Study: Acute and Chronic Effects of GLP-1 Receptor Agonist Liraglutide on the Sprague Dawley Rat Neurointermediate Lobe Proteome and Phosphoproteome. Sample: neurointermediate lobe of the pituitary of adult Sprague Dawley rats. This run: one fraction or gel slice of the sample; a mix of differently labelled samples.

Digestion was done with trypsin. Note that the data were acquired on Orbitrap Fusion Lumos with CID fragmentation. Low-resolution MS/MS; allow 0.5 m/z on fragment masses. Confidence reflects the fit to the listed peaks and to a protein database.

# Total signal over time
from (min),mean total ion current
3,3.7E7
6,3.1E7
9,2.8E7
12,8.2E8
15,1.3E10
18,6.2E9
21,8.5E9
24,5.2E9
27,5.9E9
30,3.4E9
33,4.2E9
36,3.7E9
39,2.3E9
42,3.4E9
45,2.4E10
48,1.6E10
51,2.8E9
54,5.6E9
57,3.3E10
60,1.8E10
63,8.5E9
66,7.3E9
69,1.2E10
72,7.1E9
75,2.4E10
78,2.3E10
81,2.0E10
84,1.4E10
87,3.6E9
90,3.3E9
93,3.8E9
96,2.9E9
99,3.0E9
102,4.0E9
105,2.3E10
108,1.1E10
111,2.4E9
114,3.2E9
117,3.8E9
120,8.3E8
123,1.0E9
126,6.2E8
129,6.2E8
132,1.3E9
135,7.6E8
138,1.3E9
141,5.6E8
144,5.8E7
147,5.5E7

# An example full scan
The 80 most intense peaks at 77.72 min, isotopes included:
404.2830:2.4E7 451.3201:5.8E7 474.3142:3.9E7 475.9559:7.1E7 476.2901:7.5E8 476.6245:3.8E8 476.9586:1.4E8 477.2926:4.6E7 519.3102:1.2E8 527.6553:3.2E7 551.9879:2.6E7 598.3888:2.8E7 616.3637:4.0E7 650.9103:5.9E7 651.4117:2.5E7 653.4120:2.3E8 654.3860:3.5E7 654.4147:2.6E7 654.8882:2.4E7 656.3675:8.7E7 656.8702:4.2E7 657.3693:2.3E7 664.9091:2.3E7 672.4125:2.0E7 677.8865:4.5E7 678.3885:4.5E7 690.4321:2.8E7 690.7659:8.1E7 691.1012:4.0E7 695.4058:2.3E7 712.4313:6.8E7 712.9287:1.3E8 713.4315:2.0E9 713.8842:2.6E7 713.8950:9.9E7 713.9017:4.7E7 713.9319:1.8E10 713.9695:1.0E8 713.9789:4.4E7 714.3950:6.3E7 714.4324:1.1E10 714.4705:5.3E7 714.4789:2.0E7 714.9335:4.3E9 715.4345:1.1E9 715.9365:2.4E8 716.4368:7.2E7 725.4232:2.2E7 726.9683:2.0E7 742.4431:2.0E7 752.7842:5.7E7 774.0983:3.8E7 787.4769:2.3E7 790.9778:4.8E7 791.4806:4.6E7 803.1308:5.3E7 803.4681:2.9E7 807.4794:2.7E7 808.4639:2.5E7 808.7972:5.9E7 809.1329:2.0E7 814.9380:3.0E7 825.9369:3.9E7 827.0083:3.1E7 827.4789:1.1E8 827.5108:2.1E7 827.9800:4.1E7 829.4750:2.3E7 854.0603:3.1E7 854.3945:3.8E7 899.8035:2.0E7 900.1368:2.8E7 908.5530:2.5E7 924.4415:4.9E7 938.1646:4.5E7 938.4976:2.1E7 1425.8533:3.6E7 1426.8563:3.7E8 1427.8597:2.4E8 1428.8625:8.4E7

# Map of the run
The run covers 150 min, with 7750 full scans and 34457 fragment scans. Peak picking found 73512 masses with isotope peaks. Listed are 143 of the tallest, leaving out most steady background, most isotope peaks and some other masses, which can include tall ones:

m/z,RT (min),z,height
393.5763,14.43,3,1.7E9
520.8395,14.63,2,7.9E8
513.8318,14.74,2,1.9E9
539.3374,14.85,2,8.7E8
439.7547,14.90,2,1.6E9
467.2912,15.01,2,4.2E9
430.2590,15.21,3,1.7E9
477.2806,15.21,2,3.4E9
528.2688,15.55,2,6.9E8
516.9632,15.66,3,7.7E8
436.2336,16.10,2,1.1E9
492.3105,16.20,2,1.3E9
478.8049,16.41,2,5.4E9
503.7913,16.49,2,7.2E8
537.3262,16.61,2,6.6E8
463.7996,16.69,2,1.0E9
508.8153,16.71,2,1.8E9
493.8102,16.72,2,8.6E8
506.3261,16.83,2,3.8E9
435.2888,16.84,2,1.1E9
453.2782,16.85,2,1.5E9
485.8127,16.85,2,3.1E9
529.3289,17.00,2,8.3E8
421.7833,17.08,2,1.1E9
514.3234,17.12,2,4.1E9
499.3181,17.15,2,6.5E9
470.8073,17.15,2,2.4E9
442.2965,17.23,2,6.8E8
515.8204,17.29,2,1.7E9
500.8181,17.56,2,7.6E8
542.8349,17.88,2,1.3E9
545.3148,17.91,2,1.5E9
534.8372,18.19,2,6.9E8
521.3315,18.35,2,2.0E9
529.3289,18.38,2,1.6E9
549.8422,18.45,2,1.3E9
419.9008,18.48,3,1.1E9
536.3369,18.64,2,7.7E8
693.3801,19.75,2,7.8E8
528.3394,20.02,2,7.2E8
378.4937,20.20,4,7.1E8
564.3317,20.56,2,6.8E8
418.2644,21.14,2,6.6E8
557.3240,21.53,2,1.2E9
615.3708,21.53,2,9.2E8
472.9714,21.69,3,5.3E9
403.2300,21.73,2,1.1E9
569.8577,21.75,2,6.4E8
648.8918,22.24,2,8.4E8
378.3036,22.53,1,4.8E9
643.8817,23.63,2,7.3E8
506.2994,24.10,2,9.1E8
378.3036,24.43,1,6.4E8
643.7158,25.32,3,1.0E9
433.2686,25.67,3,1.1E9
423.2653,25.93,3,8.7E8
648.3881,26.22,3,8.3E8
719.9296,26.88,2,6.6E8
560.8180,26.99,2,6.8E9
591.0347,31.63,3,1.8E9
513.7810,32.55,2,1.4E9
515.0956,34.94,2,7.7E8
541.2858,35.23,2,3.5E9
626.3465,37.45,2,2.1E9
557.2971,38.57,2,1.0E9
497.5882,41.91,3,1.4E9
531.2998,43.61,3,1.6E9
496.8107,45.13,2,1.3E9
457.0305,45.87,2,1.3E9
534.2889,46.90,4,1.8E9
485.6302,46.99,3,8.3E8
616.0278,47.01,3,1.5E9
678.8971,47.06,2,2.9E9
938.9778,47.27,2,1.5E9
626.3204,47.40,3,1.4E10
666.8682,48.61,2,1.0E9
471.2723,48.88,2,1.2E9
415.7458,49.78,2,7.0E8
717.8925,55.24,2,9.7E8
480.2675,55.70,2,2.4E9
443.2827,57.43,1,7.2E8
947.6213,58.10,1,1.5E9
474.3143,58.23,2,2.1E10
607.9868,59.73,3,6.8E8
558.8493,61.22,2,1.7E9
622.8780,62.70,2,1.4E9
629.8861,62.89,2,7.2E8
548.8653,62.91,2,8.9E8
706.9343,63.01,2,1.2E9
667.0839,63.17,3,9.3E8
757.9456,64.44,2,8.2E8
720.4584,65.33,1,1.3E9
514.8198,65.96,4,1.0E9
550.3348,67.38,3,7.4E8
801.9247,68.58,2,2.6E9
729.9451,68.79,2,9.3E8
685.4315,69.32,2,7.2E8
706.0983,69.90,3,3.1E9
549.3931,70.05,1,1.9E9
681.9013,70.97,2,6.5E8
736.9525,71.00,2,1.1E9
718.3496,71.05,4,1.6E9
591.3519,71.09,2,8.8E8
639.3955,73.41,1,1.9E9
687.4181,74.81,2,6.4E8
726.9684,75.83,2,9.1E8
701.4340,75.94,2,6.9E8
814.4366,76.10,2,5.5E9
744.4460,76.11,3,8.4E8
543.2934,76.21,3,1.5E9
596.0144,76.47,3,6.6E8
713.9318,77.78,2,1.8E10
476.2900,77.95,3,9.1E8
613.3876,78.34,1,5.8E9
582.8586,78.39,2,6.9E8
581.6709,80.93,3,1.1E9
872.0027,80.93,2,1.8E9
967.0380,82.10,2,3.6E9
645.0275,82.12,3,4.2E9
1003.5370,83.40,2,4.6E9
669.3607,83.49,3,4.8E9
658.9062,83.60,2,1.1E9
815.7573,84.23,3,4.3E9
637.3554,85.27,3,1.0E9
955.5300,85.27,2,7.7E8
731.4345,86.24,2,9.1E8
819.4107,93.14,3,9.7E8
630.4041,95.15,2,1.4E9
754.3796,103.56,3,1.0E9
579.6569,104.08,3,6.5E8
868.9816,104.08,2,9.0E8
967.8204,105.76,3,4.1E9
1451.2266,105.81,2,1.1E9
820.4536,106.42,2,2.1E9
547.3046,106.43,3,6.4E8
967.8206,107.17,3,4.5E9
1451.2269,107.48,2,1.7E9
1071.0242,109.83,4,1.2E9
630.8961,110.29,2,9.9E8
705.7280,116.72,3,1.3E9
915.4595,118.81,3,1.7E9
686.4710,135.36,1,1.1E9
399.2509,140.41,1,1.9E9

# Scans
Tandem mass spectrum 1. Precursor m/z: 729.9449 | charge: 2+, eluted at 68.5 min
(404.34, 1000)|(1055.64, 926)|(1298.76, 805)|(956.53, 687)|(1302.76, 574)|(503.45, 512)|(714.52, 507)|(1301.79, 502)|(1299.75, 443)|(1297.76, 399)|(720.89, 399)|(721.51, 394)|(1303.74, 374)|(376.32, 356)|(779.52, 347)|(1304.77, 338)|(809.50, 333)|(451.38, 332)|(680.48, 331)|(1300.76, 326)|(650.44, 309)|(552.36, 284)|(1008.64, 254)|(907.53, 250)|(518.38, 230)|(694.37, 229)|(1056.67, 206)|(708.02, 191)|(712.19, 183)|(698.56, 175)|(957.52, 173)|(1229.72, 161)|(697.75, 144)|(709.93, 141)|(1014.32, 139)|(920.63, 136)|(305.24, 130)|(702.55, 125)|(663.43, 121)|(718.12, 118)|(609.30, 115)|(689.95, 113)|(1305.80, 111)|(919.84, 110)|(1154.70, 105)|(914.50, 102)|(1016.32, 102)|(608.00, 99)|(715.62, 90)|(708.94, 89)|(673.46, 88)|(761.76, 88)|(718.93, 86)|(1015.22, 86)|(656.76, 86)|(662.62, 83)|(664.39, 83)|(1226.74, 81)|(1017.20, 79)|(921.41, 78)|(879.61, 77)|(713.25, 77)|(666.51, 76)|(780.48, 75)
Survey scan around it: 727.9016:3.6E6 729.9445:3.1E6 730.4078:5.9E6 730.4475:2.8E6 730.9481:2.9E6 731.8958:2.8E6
Candidates, best first: {"(tmtpro)-VVFEQTK(tmtpro)": 0.99}
Source protein: Triosephosphate isomerase (Tpi1, P48500)
Peak identities:
(404.34, 1000) <b1+>|(1055.64, 926) <y6+>|(1298.76, 805) <?>|(956.53, 687) <y5+>|(1302.76, 574) <?>|(503.45, 512) <b2+>|(714.52, 507) <?>|(1301.79, 502) <?>|(1299.75, 443) <?>|(1297.76, 399) <?>|(720.89, 399) <precursor-H2O++>|(721.51, 394) <?>|(1303.74, 374) <?>|(376.32, 356) <a1+>|(779.52, 347) <b4+>|(1304.77, 338) <?>|(809.50, 333) <y4+>|(451.38, 332) <y1+>|(680.48, 331) <y3+>|(1300.76, 326) <?>|(650.44, 309) <b3+>|(552.36, 284) <y2+>|(1008.64, 254) <b6+>|(907.53, 250) <b5+>|(518.38, 230) <?>|(694.37, 229) <?>|(1056.67, 206) <y6+ iso1>|(708.02, 191) <?>|(712.19, 183) <?>|(698.56, 175) <?>|(957.52, 173) <y5+ iso1>|(1229.72, 161) <?>|(697.75, 144) <?>|(709.93, 141) <?>|(1014.32, 139) <?>|(920.63, 136) <?>|(305.24, 130) <?>|(702.55, 125) <?>|(663.43, 121) <y3-NH3+>|(718.12, 118) <?>|(609.30, 115) <?>|(689.95, 113) <?>|(1305.80, 111) <?>|(919.84, 110) <?>|(1154.70, 105) <?>|(914.50, 102) <?>|(1016.32, 102) <?>|(608.00, 99) <?>|(715.62, 90) <?>|(708.94, 89) <?>|(673.46, 88) <?>|(761.76, 88) <?>|(718.93, 86) <?>|(1015.22, 86) <?>|(656.76, 86) <?>|(662.62, 83) <?>|(664.39, 83) <?>|(1226.74, 81) <?>|(1017.20, 79) <?>|(921.41, 78) <?>|(879.61, 77) <a5+>|(713.25, 77) <?>|(666.51, 76) <?>|(780.48, 75) <b4+ iso1>

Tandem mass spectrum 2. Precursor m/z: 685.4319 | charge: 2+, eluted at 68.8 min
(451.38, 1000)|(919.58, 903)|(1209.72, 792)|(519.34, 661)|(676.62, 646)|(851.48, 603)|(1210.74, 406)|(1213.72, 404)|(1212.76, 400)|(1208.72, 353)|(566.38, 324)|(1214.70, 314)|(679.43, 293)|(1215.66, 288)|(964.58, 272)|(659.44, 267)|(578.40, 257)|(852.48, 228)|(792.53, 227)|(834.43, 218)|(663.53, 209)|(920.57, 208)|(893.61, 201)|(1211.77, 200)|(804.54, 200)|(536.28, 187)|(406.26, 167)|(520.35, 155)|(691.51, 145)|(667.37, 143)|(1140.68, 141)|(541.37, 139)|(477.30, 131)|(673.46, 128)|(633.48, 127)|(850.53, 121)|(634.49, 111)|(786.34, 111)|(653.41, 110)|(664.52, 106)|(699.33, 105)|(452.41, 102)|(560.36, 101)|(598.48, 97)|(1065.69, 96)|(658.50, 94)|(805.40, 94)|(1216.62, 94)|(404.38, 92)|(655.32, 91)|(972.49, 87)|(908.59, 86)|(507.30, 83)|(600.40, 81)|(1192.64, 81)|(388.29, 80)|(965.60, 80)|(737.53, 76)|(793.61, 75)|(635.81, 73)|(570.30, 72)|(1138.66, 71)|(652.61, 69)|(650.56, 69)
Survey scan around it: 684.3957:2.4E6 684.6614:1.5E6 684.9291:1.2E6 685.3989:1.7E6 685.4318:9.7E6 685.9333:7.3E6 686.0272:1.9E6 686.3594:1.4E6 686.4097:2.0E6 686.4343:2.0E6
Candidates, best first: {"(tmtpro)-TATILDK(tmtpro)": 0.99}
Source protein: CD63 antigen (Cd63, P28648) (or a close relative)
Peak identities:
(451.38, 1000) <y1+>|(919.58, 903) <b6+>|(1209.72, 792) <?>|(519.34, 661) <?>|(676.62, 646) <precursor-H2O++>|(851.48, 603) <?>|(1210.74, 406) <?>|(1213.72, 404) <?>|(1212.76, 400) <?>|(1208.72, 353) <?>|(566.38, 324) <y2+>|(1214.70, 314) <?>|(679.43, 293) <y3+>|(1215.66, 288) <?>|(964.58, 272) <y6+>|(659.44, 267) <?>|(578.40, 257) <b3+>|(852.48, 228) <?>|(792.53, 227) <y4+>|(834.43, 218) <?>|(663.53, 209) <?>|(920.57, 208) <b6+ iso1>|(893.61, 201) <y5+>|(1211.77, 200) <?>|(804.54, 200) <b5+>|(536.28, 187) <?>|(406.26, 167) <b1+>|(520.35, 155) <?>|(691.51, 145) <b4+>|(667.37, 143) <?>|(1140.68, 141) <?>|(541.37, 139) <?>|(477.30, 131) <b2+>|(673.46, 128) <b4-H2O+>|(633.48, 127) <?>|(850.53, 121) <?>|(634.49, 111) <?>|(786.34, 111) <?>|(653.41, 110) <?>|(664.52, 106) <?>|(699.33, 105) <?>|(452.41, 102) <y1+ iso1>|(560.36, 101) <b3-H2O+>|(598.48, 97) <?>|(1065.69, 96) <?>|(658.50, 94) <?>|(805.40, 94) <b5+ iso1>|(1216.62, 94) <?>|(404.38, 92) <?>|(655.32, 91) <?>|(972.49, 87) <?>|(908.59, 86) <?>|(507.30, 83) <?>|(600.40, 81) <?>|(1192.64, 81) <?>|(388.29, 80) <?>|(965.60, 80) <y6+ iso1>|(737.53, 76) <?>|(793.61, 75) <y4+ iso1>|(635.81, 73) <?>|(570.30, 72) <?>|(1138.66, 71) <?>|(652.61, 69) <?>|(650.56, 69) <?>

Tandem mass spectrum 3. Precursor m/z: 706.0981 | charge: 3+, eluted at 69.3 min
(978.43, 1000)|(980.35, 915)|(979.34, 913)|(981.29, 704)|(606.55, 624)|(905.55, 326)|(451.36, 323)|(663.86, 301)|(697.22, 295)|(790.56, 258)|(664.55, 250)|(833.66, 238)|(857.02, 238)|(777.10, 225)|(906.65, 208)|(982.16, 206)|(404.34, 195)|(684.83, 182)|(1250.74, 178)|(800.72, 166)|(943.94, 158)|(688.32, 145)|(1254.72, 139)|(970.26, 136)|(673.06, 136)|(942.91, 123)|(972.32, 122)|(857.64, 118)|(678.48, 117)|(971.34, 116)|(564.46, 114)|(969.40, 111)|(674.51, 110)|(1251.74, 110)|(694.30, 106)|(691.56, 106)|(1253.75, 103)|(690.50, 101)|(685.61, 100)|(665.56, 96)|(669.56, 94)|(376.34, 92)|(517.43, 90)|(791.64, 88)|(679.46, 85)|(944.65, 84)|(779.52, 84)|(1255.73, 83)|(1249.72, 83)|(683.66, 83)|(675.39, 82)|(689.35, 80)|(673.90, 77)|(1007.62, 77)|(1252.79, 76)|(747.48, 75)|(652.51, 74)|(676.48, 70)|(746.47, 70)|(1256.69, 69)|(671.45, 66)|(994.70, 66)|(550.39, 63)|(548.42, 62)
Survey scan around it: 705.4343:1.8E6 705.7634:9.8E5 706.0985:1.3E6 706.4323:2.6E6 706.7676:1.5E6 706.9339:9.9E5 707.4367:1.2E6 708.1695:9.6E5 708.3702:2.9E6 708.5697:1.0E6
Candidates, best first: {"(tmtpro)-VLSADDK(tmtpro)TNIK(tmtpro)": 0.99}
Source protein: Hemoglobin subunit alpha-1/2 (Hba1, P01946) (or a close relative)
Peak identities:
(978.43, 1000) <?>|(980.35, 915) <?>|(979.34, 913) <?>|(981.29, 704) <?>|(606.55, 624) <y5++>|(905.55, 326) <b6+>|(451.36, 323) <y1+>|(663.86, 301) <y6++>|(697.22, 295) <?>|(790.56, 258) <b5+>|(664.55, 250) <?>|(833.66, 238) <b10++>|(857.02, 238) <y10++>|(777.10, 225) <b9++>|(906.65, 208) <b6+ iso1>|(982.16, 206) <?>|(404.34, 195) <b1+>|(684.83, 182) <?>|(1250.74, 178) <?>|(800.72, 166) <y9++>|(943.94, 158) <?>|(688.32, 145) <?>|(1254.72, 139) <?>|(970.26, 136) <?>|(673.06, 136) <?>|(942.91, 123) <?>|(972.32, 122) <?>|(857.64, 118) <?>|(678.48, 117) <y3+>|(971.34, 116) <?>|(564.46, 114) <y2+>|(969.40, 111) <?>|(674.51, 110) <?>|(1251.74, 110) <?>|(694.30, 106) <?>|(691.56, 106) <?>|(1253.75, 103) <?>|(690.50, 101) <?>|(685.61, 100) <?>|(665.56, 96) <?>|(669.56, 94) <b7++>|(376.34, 92) <a1+>|(517.43, 90) <b2+>|(791.64, 88) <b5+ iso1>|(679.46, 85) <?>|(944.65, 84) <?>|(779.52, 84) <y4+>|(1255.73, 83) <?>|(1249.72, 83) <?>|(683.66, 83) <?>|(675.39, 82) <?>|(689.35, 80) <?>|(673.90, 77) <?>|(1007.62, 77) <?>|(1252.79, 76) <?>|(747.48, 75) <?>|(652.51, 74) <?>|(676.48, 70) <?>|(746.47, 70) <?>|(1256.69, 69) <?>|(671.45, 66) <?>|(994.70, 66) <?>|(550.39, 63) <?>|(548.42, 62) <?>

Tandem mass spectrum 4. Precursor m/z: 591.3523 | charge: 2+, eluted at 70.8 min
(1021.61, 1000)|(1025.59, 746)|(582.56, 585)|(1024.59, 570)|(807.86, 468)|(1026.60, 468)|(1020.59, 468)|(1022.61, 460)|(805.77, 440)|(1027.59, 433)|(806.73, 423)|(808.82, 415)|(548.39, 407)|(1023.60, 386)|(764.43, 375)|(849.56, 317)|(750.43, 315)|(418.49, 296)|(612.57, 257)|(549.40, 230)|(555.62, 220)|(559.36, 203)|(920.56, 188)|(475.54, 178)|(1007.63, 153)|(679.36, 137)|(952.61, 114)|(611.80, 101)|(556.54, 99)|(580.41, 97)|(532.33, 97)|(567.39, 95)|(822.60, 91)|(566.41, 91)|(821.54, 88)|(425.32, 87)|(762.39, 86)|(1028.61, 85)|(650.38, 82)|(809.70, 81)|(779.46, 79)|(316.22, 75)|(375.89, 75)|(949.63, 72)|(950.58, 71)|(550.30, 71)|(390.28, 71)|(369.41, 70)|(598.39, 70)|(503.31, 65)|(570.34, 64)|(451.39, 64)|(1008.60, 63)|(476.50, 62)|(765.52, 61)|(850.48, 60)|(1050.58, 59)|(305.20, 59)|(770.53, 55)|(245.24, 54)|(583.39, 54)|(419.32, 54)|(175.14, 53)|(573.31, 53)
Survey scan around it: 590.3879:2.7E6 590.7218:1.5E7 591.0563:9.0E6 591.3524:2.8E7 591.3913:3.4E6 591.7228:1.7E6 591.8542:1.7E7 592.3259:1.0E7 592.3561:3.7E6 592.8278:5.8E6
Candidates, best first: {"(tmtpro)-LNFAVASR": 0.99}
Source protein: Protein disulfide-isomerase A3 (Pdia3, P11598)
Peak identities:
(1021.61, 1000) <?>|(1025.59, 746) <?>|(582.56, 585) <precursor-H2O++>|(1024.59, 570) <?>|(807.86, 468) <?>|(1026.60, 468) <?>|(1020.59, 468) <?>|(1022.61, 460) <?>|(805.77, 440) <?>|(1027.59, 433) <?>|(806.73, 423) <?>|(808.82, 415) <?>|(548.39, 407) <?>|(1023.60, 386) <?>|(764.43, 375) <y7+>|(849.56, 317) <b5+>|(750.43, 315) <b4+>|(418.49, 296) <b1+>|(612.57, 257) <?>|(549.40, 230) <?>|(555.62, 220) <?>|(559.36, 203) <?>|(920.56, 188) <b6+>|(475.54, 178) <?>|(1007.63, 153) <b7+>|(679.36, 137) <b3+>|(952.61, 114) <?>|(611.80, 101) <?>|(556.54, 99) <?>|(580.41, 97) <?>|(532.33, 97) <b2+>|(567.39, 95) <?>|(822.60, 91) <?>|(566.41, 91) <?>|(821.54, 88) <a5+>|(425.32, 87) <?>|(762.39, 86) <?>|(1028.61, 85) <?>|(650.38, 82) <y6+>|(809.70, 81) <?>|(779.46, 79) <?>|(316.22, 75) <y3-NH3+>|(375.89, 75) <?>|(949.63, 72) <?>|(950.58, 71) <?>|(550.30, 71) <?>|(390.28, 71) <a1+>|(369.41, 70) <?>|(598.39, 70) <?>|(503.31, 65) <y5+>|(570.34, 64) <?>|(451.39, 64) <?>|(1008.60, 63) <b7+ iso1>|(476.50, 62) <?>|(765.52, 61) <y7+ iso1>|(850.48, 60) <b5+ iso1>|(1050.58, 59) <?>|(305.20, 59) <?>|(770.53, 55) <?>|(245.24, 54) <y2-NH3+>|(583.39, 54) <?>|(419.32, 54) <b1+ iso1>|(175.14, 53) <y1+>|(573.31, 53) <?>

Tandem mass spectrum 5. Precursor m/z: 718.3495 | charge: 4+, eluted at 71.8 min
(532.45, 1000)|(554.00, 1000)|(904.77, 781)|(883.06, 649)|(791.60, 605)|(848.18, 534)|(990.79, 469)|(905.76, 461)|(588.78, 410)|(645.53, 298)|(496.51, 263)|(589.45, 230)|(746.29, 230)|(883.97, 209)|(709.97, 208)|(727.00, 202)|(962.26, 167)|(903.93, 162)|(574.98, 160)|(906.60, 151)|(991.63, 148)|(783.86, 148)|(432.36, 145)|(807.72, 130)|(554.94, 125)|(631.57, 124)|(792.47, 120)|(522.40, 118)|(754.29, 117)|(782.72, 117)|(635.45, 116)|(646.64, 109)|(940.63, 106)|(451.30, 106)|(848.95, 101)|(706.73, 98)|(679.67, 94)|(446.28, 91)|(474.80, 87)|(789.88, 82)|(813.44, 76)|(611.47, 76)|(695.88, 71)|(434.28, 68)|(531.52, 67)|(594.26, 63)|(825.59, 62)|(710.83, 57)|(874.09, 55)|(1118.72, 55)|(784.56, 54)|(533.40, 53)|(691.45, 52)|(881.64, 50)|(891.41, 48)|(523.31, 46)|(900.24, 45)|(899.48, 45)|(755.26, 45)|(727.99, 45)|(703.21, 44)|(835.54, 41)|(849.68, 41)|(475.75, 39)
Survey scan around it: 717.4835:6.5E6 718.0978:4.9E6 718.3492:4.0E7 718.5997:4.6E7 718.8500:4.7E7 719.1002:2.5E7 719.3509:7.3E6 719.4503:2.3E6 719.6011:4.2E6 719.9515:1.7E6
Candidates, best first: {"(tmtpro)-EC(cam)C(cam)HGDLLEC(cam)ADDRAELAK(tmtpro)": 0.99}
Source protein: Albumin (Alb, P02770)
Peak identities:
(532.45, 1000) <b6++>|(554.00, 1000) <y7++>|(904.77, 781) <y13++>|(883.06, 649) <b12++>|(791.60, 605) <y11++>|(848.18, 534) <y12++>|(990.79, 469) <y15++>|(905.76, 461) <?>|(588.78, 410) <b7++>|(645.53, 298) <b8++>|(496.51, 263) <y6++>|(589.45, 230) <?>|(746.29, 230) <b16+++ or y4-H2O+>|(883.97, 209) <?>|(709.97, 208) <b9++>|(727.00, 202) <y10++>|(962.26, 167) <y14++>|(903.93, 162) <?>|(574.98, 160) <?>|(906.60, 151) <?>|(991.63, 148) <?>|(783.86, 148) <b17+++>|(432.36, 145) <?>|(807.72, 130) <?>|(554.94, 125) <?>|(631.57, 124) <?>|(792.47, 120) <?>|(522.40, 118) <y2+>|(754.29, 117) <b3+>|(782.72, 117) <?>|(635.45, 116) <y3+>|(646.64, 109) <?>|(940.63, 106) <b13++>|(451.30, 106) <y1+>|(848.95, 101) <?>|(706.73, 98) <?>|(679.67, 94) <?>|(446.28, 91) <b4++>|(474.80, 87) <b5++>|(789.88, 82) <b10++>|(813.44, 76) <?>|(611.47, 76) <y8++>|(695.88, 71) <?>|(434.28, 68) <?>|(531.52, 67) <?>|(594.26, 63) <b2+>|(825.59, 62) <b11++>|(710.83, 57) <?>|(874.09, 55) <?>|(1118.72, 55) <b16++>|(784.56, 54) <?>|(533.40, 53) <?>|(691.45, 52) <?>|(881.64, 50) <?>|(891.41, 48) <b4+>|(523.31, 46) <y2+ iso1>|(900.24, 45) <?>|(899.48, 45) <?>|(755.26, 45) <b3+ iso1>|(727.99, 45) <?>|(703.21, 44) <?>|(835.54, 41) <y5+>|(849.68, 41) <?>|(475.75, 39) <?>

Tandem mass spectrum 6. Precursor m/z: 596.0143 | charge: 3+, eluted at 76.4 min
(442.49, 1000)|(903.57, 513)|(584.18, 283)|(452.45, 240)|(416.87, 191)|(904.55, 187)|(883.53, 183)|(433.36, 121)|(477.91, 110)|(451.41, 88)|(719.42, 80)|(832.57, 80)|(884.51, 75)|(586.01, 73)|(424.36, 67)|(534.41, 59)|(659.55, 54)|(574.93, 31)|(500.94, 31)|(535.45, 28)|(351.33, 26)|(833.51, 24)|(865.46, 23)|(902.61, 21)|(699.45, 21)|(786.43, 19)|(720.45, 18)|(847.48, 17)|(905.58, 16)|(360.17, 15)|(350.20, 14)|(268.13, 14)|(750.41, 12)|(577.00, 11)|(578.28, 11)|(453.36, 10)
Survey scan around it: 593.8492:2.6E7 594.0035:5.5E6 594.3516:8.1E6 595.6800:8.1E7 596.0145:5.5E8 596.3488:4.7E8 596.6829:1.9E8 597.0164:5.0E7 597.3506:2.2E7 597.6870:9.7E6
Candidates, best first: {"(tmtpro)-EITALAPSTM(ox)K(tmtpro)": 0.99}
Source protein: Actin, cytoplasmic 1 (Actb, P60711) (or a close relative)
Peak identities:
(442.49, 1000) <y5++>|(903.57, 513) <b6+>|(584.18, 283) <?>|(452.45, 240) <b6++>|(416.87, 191) <b5++>|(904.55, 187) <b6+ iso1>|(883.53, 183) <y5+>|(433.36, 121) <y1-H2O+ or y5-H2O++>|(477.91, 110) <y6++>|(451.41, 88) <y1+>|(719.42, 80) <b4+>|(832.57, 80) <b5+>|(884.51, 75) <y5+ iso1>|(586.01, 73) <b9-H2O++>|(424.36, 67) <?>|(534.41, 59) <y7++>|(659.55, 54) <b10-H2O++>|(574.93, 31) <?>|(500.94, 31) <b7++>|(535.45, 28) <?>|(351.33, 26) <?>|(833.51, 24) <b5+ iso1>|(865.46, 23) <y5-H2O+>|(902.61, 21) <?>|(699.45, 21) <y3+>|(786.43, 19) <y4+>|(720.45, 18) <b4+ iso1>|(847.48, 17) <?>|(905.58, 16) <?>|(360.17, 15) <?>|(350.20, 14) <?>|(268.13, 14) <?>|(750.41, 12) <?>|(577.00, 11) <?>|(578.28, 11) <?>|(453.36, 10) <?>

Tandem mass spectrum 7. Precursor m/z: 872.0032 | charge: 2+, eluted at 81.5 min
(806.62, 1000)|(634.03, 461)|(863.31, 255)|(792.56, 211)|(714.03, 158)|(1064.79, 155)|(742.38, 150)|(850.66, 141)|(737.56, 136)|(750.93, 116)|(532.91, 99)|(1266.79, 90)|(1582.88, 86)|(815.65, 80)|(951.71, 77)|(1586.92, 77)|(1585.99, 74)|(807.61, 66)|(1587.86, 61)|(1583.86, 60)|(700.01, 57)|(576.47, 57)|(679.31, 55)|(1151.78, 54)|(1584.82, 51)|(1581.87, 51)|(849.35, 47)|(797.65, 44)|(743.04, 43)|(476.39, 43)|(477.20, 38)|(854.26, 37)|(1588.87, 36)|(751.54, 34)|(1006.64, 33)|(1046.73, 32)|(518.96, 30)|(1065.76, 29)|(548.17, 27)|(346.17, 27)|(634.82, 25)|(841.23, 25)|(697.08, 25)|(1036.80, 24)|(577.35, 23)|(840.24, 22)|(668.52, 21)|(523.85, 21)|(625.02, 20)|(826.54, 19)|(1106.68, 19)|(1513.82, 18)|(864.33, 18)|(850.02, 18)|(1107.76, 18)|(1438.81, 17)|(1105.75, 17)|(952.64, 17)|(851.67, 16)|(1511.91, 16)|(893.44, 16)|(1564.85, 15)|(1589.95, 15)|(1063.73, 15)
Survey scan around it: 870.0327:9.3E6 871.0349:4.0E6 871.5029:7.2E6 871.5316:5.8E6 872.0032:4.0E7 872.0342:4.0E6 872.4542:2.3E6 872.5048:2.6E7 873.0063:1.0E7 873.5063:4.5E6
Candidates, best first: {"(tmtpro)-K(tmtpro)ITISDC(cam)GQL": 0.99}
Source protein: Peptidyl-prolyl cis-trans isomerase A (Ppia, P10111)
Peak identities:
(806.62, 1000) <b9++>|(634.03, 461) <b6++>|(863.31, 255) <precursor-H2O++>|(792.56, 211) <y7+>|(714.03, 158) <b7++>|(1064.79, 155) <b4+>|(742.38, 150) <b8++>|(850.66, 141) <b2+>|(737.56, 136) <b1+>|(750.93, 116) <?>|(532.91, 99) <?>|(1266.79, 90) <b6+>|(1582.88, 86) <?>|(815.65, 80) <?>|(951.71, 77) <b3+>|(1586.92, 77) <?>|(1585.99, 74) <?>|(807.61, 66) <?>|(1587.86, 61) <?>|(1583.86, 60) <?>|(700.01, 57) <?>|(576.47, 57) <b5++>|(679.31, 55) <y6+>|(1151.78, 54) <b5+>|(1584.82, 51) <?>|(1581.87, 51) <?>|(849.35, 47) <?>|(797.65, 44) <?>|(743.04, 43) <?>|(476.39, 43) <?>|(477.20, 38) <?>|(854.26, 37) <?>|(1588.87, 36) <?>|(751.54, 34) <?>|(1006.64, 33) <y9+>|(1046.73, 32) <b4-H2O+>|(518.96, 30) <?>|(1065.76, 29) <b4+ iso1>|(548.17, 27) <?>|(346.17, 27) <?>|(634.82, 25) <?>|(841.23, 25) <?>|(697.08, 25) <?>|(1036.80, 24) <a4+>|(577.35, 23) <?>|(840.24, 22) <?>|(668.52, 21) <?>|(523.85, 21) <?>|(625.02, 20) <?>|(826.54, 19) <?>|(1106.68, 19) <?>|(1513.82, 18) <?>|(864.33, 18) <?>|(850.02, 18) <?>|(1107.76, 18) <?>|(1438.81, 17) <?>|(1105.75, 17) <?>|(952.64, 17) <b3+ iso1>|(851.67, 16) <b2+ iso1>|(1511.91, 16) <?>|(893.44, 16) <?>|(1564.85, 15) <?>|(1589.95, 15) <?>|(1063.73, 15) <?>

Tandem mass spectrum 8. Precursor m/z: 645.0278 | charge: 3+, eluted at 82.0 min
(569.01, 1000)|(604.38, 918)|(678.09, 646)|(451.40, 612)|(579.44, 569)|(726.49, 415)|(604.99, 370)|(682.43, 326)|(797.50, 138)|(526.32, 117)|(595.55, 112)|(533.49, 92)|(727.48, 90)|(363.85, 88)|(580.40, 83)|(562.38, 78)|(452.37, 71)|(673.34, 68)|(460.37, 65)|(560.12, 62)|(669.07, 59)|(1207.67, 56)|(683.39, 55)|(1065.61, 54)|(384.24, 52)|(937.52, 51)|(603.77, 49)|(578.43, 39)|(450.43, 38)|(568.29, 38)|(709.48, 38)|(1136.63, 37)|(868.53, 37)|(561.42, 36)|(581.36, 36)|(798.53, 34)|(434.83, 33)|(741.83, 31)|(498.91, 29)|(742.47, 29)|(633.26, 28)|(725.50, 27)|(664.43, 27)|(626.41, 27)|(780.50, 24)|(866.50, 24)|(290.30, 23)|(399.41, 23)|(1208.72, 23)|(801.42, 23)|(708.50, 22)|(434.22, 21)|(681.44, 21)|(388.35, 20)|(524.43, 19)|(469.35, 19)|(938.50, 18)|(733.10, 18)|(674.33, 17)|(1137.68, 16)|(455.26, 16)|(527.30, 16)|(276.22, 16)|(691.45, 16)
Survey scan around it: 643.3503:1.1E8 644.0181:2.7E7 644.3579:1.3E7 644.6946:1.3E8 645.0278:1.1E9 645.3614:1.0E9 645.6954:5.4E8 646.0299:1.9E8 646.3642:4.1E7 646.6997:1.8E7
Candidates, best first: {"(tmtpro)-EFTPSAQAAFQK(tmtpro)": 0.99}
Source protein: a variant or close relative of Hemoglobin subunit beta-1 (Hbb, P02091)
Peak identities:
(569.01, 1000) <b8++>|(604.38, 918) <b9++>|(678.09, 646) <b10++>|(451.40, 612) <y1+>|(579.44, 569) <y2+>|(726.49, 415) <y3+>|(604.99, 370) <?>|(682.43, 326) <b3+>|(797.50, 138) <y4+>|(526.32, 117) <?>|(595.55, 112) <b9-H2O++>|(533.49, 92) <b7++>|(727.48, 90) <y3+ iso1>|(363.85, 88) <y3++>|(580.40, 83) <y2+ iso1>|(562.38, 78) <y2-NH3+>|(452.37, 71) <y1+ iso1>|(673.34, 68) <?>|(460.37, 65) <b6-H2O++>|(560.12, 62) <?>|(669.07, 59) <?>|(1207.67, 56) <b9+>|(683.39, 55) <b3+ iso1>|(1065.61, 54) <b7+>|(384.24, 52) <?>|(937.52, 51) <b6+>|(603.77, 49) <?>|(578.43, 39) <?>|(450.43, 38) <?>|(568.29, 38) <?>|(709.48, 38) <y3-NH3+>|(1136.63, 37) <b8+>|(868.53, 37) <y5+>|(561.42, 36) <y2-H2O+>|(581.36, 36) <?>|(798.53, 34) <y4+ iso1>|(434.83, 33) <y5++>|(741.83, 31) <?>|(498.91, 29) <y6++>|(742.47, 29) <?>|(633.26, 28) <?>|(725.50, 27) <?>|(664.43, 27) <b3-H2O+>|(626.41, 27) <y9++>|(780.50, 24) <y4-NH3+>|(866.50, 24) <b5+>|(290.30, 23) <y2++>|(399.41, 23) <y4++>|(1208.72, 23) <b9+ iso1>|(801.42, 23) <?>|(708.50, 22) <y3-H2O+>|(434.22, 21) <b1+>|(681.44, 21) <?>|(388.35, 20) <?>|(524.43, 19) <?>|(469.35, 19) <?>|(938.50, 18) <b6+ iso1>|(733.10, 18) <?>|(674.33, 17) <?>|(1137.68, 16) <b8+ iso1>|(455.26, 16) <?>|(527.30, 16) <?>|(276.22, 16) <?>|(691.45, 16) <?>

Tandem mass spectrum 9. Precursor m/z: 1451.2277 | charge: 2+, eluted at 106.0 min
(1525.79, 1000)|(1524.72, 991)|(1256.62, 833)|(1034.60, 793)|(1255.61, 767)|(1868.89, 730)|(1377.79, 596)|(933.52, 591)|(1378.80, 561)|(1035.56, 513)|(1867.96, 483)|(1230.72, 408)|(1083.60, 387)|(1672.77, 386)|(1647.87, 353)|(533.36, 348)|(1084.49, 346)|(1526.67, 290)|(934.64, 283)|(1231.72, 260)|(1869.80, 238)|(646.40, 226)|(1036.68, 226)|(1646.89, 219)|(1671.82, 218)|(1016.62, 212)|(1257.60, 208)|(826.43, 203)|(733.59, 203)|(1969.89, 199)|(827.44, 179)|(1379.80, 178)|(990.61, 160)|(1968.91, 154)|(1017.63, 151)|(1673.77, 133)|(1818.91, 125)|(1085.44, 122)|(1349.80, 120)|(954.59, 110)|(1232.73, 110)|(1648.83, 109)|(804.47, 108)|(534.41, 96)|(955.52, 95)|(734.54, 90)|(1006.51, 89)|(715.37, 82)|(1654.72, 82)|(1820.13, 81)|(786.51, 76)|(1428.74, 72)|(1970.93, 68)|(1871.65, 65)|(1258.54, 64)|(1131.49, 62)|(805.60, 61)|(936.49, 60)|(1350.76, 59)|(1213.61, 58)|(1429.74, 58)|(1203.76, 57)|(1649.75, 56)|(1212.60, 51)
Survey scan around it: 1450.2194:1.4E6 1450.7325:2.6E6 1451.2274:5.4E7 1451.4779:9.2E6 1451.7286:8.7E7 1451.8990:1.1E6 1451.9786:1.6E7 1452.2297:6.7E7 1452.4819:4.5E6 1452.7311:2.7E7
Candidates, best first: {"(tmtpro)-LDLSAETPVFPGN(deam)GDEQPLTENPR": 0.98}
Source protein: Pro-opiomelanocortin (Pomc, A6HAG4)
Peak identities:
(1525.79, 1000) <y14+ iso1>|(1524.72, 991) <y14+>|(1256.62, 833) <?>|(1034.60, 793) <b7+>|(1255.61, 767) <y11+>|(1868.89, 730) <?>|(1377.79, 596) <b10+>|(933.52, 591) <b6+>|(1378.80, 561) <b10+ iso1>|(1035.56, 513) <b7+ iso1>|(1867.96, 483) <y17+>|(1230.72, 408) <b9+>|(1083.60, 387) <y9+>|(1672.77, 386) <?>|(1647.87, 353) <?>|(533.36, 348) <b2+>|(1084.49, 346) <?>|(1526.67, 290) <?>|(934.64, 283) <?>|(1231.72, 260) <b9+ iso1>|(1869.80, 238) <?>|(646.40, 226) <b3+>|(1036.68, 226) <?>|(1646.89, 219) <b13+>|(1671.82, 218) <y15+>|(1016.62, 212) <b7-H2O+>|(1257.60, 208) <?>|(826.43, 203) <y7+>|(733.59, 203) <b4+>|(1969.89, 199) <y18+ iso1>|(827.44, 179) <?>|(1379.80, 178) <?>|(990.61, 160) <?>|(1968.91, 154) <y18+>|(1017.63, 151) <b7-H2O+ iso1>|(1673.77, 133) <?>|(1818.91, 125) <b15+>|(1085.44, 122) <?>|(1349.80, 120) <a10+>|(954.59, 110) <y8+>|(1232.73, 110) <?>|(1648.83, 109) <?>|(804.47, 108) <b5+>|(534.41, 96) <b2+ iso1>|(955.52, 95) <?>|(734.54, 90) <b4+ iso1>|(1006.51, 89) <a7+>|(715.37, 82) <b4-H2O+>|(1654.72, 82) <y15-NH3+>|(1820.13, 81) <?>|(786.51, 76) <b5-H2O+>|(1428.74, 72) <?>|(1970.93, 68) <?>|(1871.65, 65) <?>|(1258.54, 64) <?>|(1131.49, 62) <b8+>|(805.60, 61) <b5+ iso1>|(936.49, 60) <y8-H2O+>|(1350.76, 59) <?>|(1213.61, 58) <b9-NH3+>|(1429.74, 58) <?>|(1203.76, 57) <?>|(1649.75, 56) <?>|(1212.60, 51) <b9-H2O+>

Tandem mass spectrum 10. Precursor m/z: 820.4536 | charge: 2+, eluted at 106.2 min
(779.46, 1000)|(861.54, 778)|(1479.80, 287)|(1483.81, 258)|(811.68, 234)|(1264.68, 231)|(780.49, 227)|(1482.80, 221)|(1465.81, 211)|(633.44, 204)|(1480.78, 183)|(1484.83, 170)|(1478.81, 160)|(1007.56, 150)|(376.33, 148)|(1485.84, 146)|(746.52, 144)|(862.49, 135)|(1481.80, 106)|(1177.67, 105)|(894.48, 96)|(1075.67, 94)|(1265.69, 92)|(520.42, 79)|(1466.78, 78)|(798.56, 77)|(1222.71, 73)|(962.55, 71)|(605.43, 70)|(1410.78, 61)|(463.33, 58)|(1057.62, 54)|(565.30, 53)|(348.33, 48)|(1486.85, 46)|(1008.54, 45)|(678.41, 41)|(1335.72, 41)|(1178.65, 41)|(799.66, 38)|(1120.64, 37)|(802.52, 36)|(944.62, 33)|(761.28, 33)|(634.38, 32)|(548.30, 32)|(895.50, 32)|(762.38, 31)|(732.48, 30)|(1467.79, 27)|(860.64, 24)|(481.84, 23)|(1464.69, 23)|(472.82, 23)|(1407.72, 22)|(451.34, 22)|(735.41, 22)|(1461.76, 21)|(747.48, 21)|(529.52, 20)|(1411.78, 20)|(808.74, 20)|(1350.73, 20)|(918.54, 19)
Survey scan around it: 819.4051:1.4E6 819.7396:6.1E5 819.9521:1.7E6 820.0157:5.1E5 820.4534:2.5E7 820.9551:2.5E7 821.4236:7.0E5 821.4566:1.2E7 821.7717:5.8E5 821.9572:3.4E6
Candidates, best first: {"(tmtpro)-ASGIIDTLFQDR": 0.99}
Source protein: Clusterin (Clu, P05371)
Peak identities:
(779.46, 1000) <y6+>|(861.54, 778) <b6+>|(1479.80, 287) <?>|(1483.81, 258) <?>|(811.68, 234) <precursor-H2O++>|(1264.68, 231) <y11+>|(780.49, 227) <y6+ iso1>|(1482.80, 221) <?>|(1465.81, 211) <b11+>|(633.44, 204) <b4+>|(1480.78, 183) <?>|(1484.83, 170) <?>|(1478.81, 160) <?>|(1007.56, 150) <y8+>|(376.33, 148) <b1+>|(1485.84, 146) <?>|(746.52, 144) <b5+>|(862.49, 135) <b6+ iso1>|(1481.80, 106) <?>|(1177.67, 105) <y10+>|(894.48, 96) <y7+>|(1075.67, 94) <b8+>|(1265.69, 92) <y11+ iso1>|(520.42, 79) <b3+>|(1466.78, 78) <b11+ iso1>|(798.56, 77) <?>|(1222.71, 73) <b9+>|(962.55, 71) <b7+>|(605.43, 70) <a4+>|(1410.78, 61) <?>|(463.33, 58) <b2+>|(1057.62, 54) <b8-H2O+>|(565.30, 53) <y4+>|(348.33, 48) <a1+>|(1486.85, 46) <?>|(1008.54, 45) <y8+ iso1>|(678.41, 41) <y5+>|(1335.72, 41) <?>|(1178.65, 41) <y10+ iso1>|(799.66, 38) <?>|(1120.64, 37) <y9+>|(802.52, 36) <?>|(944.62, 33) <b7-H2O+>|(761.28, 33) <?>|(634.38, 32) <b4+ iso1>|(548.30, 32) <y4-NH3+>|(895.50, 32) <y7+ iso1>|(762.38, 31) <?>|(732.48, 30) <?>|(1467.79, 27) <?>|(860.64, 24) <?>|(481.84, 23) <?>|(1464.69, 23) <?>|(472.82, 23) <?>|(1407.72, 22) <?>|(451.34, 22) <?>|(735.41, 22) <?>|(1461.76, 21) <?>|(747.48, 21) <b5+ iso1>|(529.52, 20) <?>|(1411.78, 20) <?>|(808.74, 20) <?>|(1350.73, 20) <b10+>|(918.54, 19) <?>

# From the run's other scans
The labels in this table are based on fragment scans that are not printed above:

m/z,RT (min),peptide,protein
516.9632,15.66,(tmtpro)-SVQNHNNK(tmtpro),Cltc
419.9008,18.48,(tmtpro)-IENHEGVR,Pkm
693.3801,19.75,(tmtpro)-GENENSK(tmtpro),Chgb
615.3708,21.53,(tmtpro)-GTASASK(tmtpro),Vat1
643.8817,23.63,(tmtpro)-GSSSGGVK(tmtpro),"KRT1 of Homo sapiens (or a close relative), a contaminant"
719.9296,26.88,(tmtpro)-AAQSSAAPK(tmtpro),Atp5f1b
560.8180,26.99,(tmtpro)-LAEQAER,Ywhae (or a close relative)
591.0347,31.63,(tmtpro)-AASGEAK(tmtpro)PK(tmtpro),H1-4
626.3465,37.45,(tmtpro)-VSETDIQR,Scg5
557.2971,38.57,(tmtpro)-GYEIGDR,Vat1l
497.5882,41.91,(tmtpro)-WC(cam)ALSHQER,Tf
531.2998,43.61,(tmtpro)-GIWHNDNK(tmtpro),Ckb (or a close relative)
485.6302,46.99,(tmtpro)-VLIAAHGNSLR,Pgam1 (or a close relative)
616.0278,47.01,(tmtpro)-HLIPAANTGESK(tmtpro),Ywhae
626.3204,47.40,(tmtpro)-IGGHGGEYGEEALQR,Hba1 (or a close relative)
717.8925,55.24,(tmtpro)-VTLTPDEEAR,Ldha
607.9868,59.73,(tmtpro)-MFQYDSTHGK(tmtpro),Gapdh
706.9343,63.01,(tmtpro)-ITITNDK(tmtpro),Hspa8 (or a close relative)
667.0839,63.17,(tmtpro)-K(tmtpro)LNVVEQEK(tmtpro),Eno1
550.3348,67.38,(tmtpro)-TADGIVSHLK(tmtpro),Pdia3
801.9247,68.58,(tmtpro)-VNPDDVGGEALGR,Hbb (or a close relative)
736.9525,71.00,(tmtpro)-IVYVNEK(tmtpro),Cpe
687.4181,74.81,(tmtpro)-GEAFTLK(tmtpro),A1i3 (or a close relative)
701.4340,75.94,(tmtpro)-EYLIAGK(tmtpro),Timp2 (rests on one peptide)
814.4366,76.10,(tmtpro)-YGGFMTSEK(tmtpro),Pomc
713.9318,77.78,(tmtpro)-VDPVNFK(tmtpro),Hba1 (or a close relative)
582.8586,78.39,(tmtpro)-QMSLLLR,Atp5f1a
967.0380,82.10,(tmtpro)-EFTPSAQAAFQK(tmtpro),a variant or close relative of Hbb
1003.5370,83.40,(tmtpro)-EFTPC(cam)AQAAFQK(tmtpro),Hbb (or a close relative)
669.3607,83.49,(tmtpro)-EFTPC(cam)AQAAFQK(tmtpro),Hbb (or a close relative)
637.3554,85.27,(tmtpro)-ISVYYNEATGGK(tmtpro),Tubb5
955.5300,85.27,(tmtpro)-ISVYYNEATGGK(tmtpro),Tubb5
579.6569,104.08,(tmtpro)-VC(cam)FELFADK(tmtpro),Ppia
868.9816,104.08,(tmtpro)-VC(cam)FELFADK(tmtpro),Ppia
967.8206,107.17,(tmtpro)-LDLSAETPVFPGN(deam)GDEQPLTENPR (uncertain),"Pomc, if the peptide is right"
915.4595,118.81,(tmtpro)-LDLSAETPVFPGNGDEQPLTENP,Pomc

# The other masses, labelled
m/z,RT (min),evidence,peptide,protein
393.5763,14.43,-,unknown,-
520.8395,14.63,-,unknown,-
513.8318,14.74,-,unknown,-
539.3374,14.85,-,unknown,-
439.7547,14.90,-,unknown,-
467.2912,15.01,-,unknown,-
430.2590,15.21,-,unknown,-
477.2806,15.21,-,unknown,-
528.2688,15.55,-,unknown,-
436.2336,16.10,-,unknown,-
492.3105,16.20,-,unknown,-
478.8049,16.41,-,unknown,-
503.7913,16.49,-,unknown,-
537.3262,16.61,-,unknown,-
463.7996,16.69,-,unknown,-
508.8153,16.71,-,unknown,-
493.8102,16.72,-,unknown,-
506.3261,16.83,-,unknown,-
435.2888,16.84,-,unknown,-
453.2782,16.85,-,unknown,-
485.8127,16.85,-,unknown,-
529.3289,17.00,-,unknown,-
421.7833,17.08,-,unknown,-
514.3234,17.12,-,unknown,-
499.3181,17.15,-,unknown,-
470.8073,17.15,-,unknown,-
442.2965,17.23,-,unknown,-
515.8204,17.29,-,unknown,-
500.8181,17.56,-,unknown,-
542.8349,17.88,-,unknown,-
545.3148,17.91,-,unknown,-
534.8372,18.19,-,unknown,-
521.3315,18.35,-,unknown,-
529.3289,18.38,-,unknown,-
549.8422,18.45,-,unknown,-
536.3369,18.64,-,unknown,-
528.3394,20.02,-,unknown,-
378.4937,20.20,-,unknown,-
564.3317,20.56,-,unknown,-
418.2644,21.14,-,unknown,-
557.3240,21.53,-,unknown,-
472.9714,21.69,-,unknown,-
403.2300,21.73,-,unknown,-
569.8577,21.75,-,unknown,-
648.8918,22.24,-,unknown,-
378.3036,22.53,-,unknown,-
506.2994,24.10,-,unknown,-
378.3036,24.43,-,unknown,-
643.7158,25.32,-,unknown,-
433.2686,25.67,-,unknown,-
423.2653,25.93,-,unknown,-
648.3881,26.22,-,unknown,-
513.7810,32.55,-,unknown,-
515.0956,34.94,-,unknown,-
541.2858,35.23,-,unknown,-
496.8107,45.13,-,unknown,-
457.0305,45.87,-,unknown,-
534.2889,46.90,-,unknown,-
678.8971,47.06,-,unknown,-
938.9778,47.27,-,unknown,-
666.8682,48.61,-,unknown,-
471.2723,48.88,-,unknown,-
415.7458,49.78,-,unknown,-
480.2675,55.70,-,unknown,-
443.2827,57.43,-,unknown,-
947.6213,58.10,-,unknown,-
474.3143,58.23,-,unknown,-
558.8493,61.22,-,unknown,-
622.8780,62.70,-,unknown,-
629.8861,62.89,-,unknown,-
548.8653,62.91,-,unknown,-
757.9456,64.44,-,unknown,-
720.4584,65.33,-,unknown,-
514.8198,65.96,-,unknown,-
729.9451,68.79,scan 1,(tmtpro)-VVFEQTK(tmtpro),Tpi1
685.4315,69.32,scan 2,(tmtpro)-TATILDK(tmtpro),Cd63 (or a close relative)
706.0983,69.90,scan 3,(tmtpro)-VLSADDK(tmtpro)TNIK(tmtpro),Hba1 (or a close relative)
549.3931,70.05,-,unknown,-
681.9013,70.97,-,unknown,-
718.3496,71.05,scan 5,(tmtpro)-EC(cam)C(cam)HGDLLEC(cam)ADDRAELAK(tmtpro),Alb
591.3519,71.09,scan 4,(tmtpro)-LNFAVASR,Pdia3
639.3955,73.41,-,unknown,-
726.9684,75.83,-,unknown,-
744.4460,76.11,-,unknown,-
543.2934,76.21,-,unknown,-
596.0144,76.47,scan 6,(tmtpro)-EITALAPSTM(ox)K(tmtpro),Actb (or a close relative)
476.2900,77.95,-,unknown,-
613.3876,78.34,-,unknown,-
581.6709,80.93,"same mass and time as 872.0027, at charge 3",(tmtpro)-K(tmtpro)ITISDC(cam)GQL,Ppia
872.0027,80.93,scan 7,(tmtpro)-K(tmtpro)ITISDC(cam)GQL,Ppia
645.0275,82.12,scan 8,(tmtpro)-EFTPSAQAAFQK(tmtpro),a variant or close relative of Hbb
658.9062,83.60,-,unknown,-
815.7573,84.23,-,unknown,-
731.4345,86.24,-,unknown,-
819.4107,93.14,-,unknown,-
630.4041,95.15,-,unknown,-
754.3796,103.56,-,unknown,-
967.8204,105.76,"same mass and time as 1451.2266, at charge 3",(tmtpro)-LDLSAETPVFPGN(deam)GDEQPLTENPR,Pomc
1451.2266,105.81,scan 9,(tmtpro)-LDLSAETPVFPGN(deam)GDEQPLTENPR,Pomc
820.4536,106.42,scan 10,(tmtpro)-ASGIIDTLFQDR,Clu
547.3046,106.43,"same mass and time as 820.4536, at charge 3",(tmtpro)-ASGIIDTLFQDR,Clu
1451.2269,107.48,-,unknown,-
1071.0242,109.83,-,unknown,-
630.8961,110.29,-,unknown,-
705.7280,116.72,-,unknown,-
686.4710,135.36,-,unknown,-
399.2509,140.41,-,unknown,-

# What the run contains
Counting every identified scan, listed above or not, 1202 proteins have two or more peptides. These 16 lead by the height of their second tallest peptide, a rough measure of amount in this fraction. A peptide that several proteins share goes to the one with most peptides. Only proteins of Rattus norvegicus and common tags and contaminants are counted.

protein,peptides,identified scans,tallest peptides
"Hemoglobin subunit alpha-1/2 (Hba1, P01946)",12,180,1.8E10 1.4E10 3.1E9
"Pro-opiomelanocortin (Pomc, A6HAG4)",20,162,5.5E9 4.5E9 1.7E9
"Hemoglobin subunit beta-1 (Hbb, P02091)",18,163,4.6E9 4.2E9 2.6E9
"14-3-3 protein epsilon (Ywhae, P62260)",9,15,6.8E9 1.5E9 5.9E7
"Heat shock cognate 71 kDa protein (Hspa8, P63018)",16,39,2.8E9 1.2E9 5.6E8
"Histone H1.4 (H1-4, P15865)",7,23,1.8E9 9.4E8 8.3E7
"Peptidyl-prolyl cis-trans isomerase A (Ppia, P10111)",7,17,1.8E9 9.0E8 2.5E8
"Protein disulfide-isomerase A3 (Pdia3, P11598)",9,11,8.8E8 7.4E8 6.3E8
"Glyceraldehyde-3-phosphate dehydrogenase (Gapdh, P04797)",8,18,3.1E9 6.8E8 1.9E8
"Serotransferrin (Tf, P12346)",15,44,1.4E9 5.6E8 4.0E8
"Albumin (Alb, P02770)",23,75,1.6E9 5.1E8 1.9E8
"Neuroendocrine protein 7B2 (Scg5, P27682)",3,12,2.1E9 4.0E8 7.0E7
"Clathrin heavy chain 1 (Cltc, P11442)",21,25,7.7E8 3.9E8 3.3E8
"Large ribosomal subunit protein eL6 (Rpl6, P21533)",5,7,4.3E8 3.3E8 6.8E6
"Rab GDP dissociation inhibitor alpha (Gdi1, P50398)",8,14,3.6E8 3.2E8 3.4E7
"Alpha-1-inhibitor 3 (A1i3, P14046)",16,25,6.4E8 3.0E8 6.0E7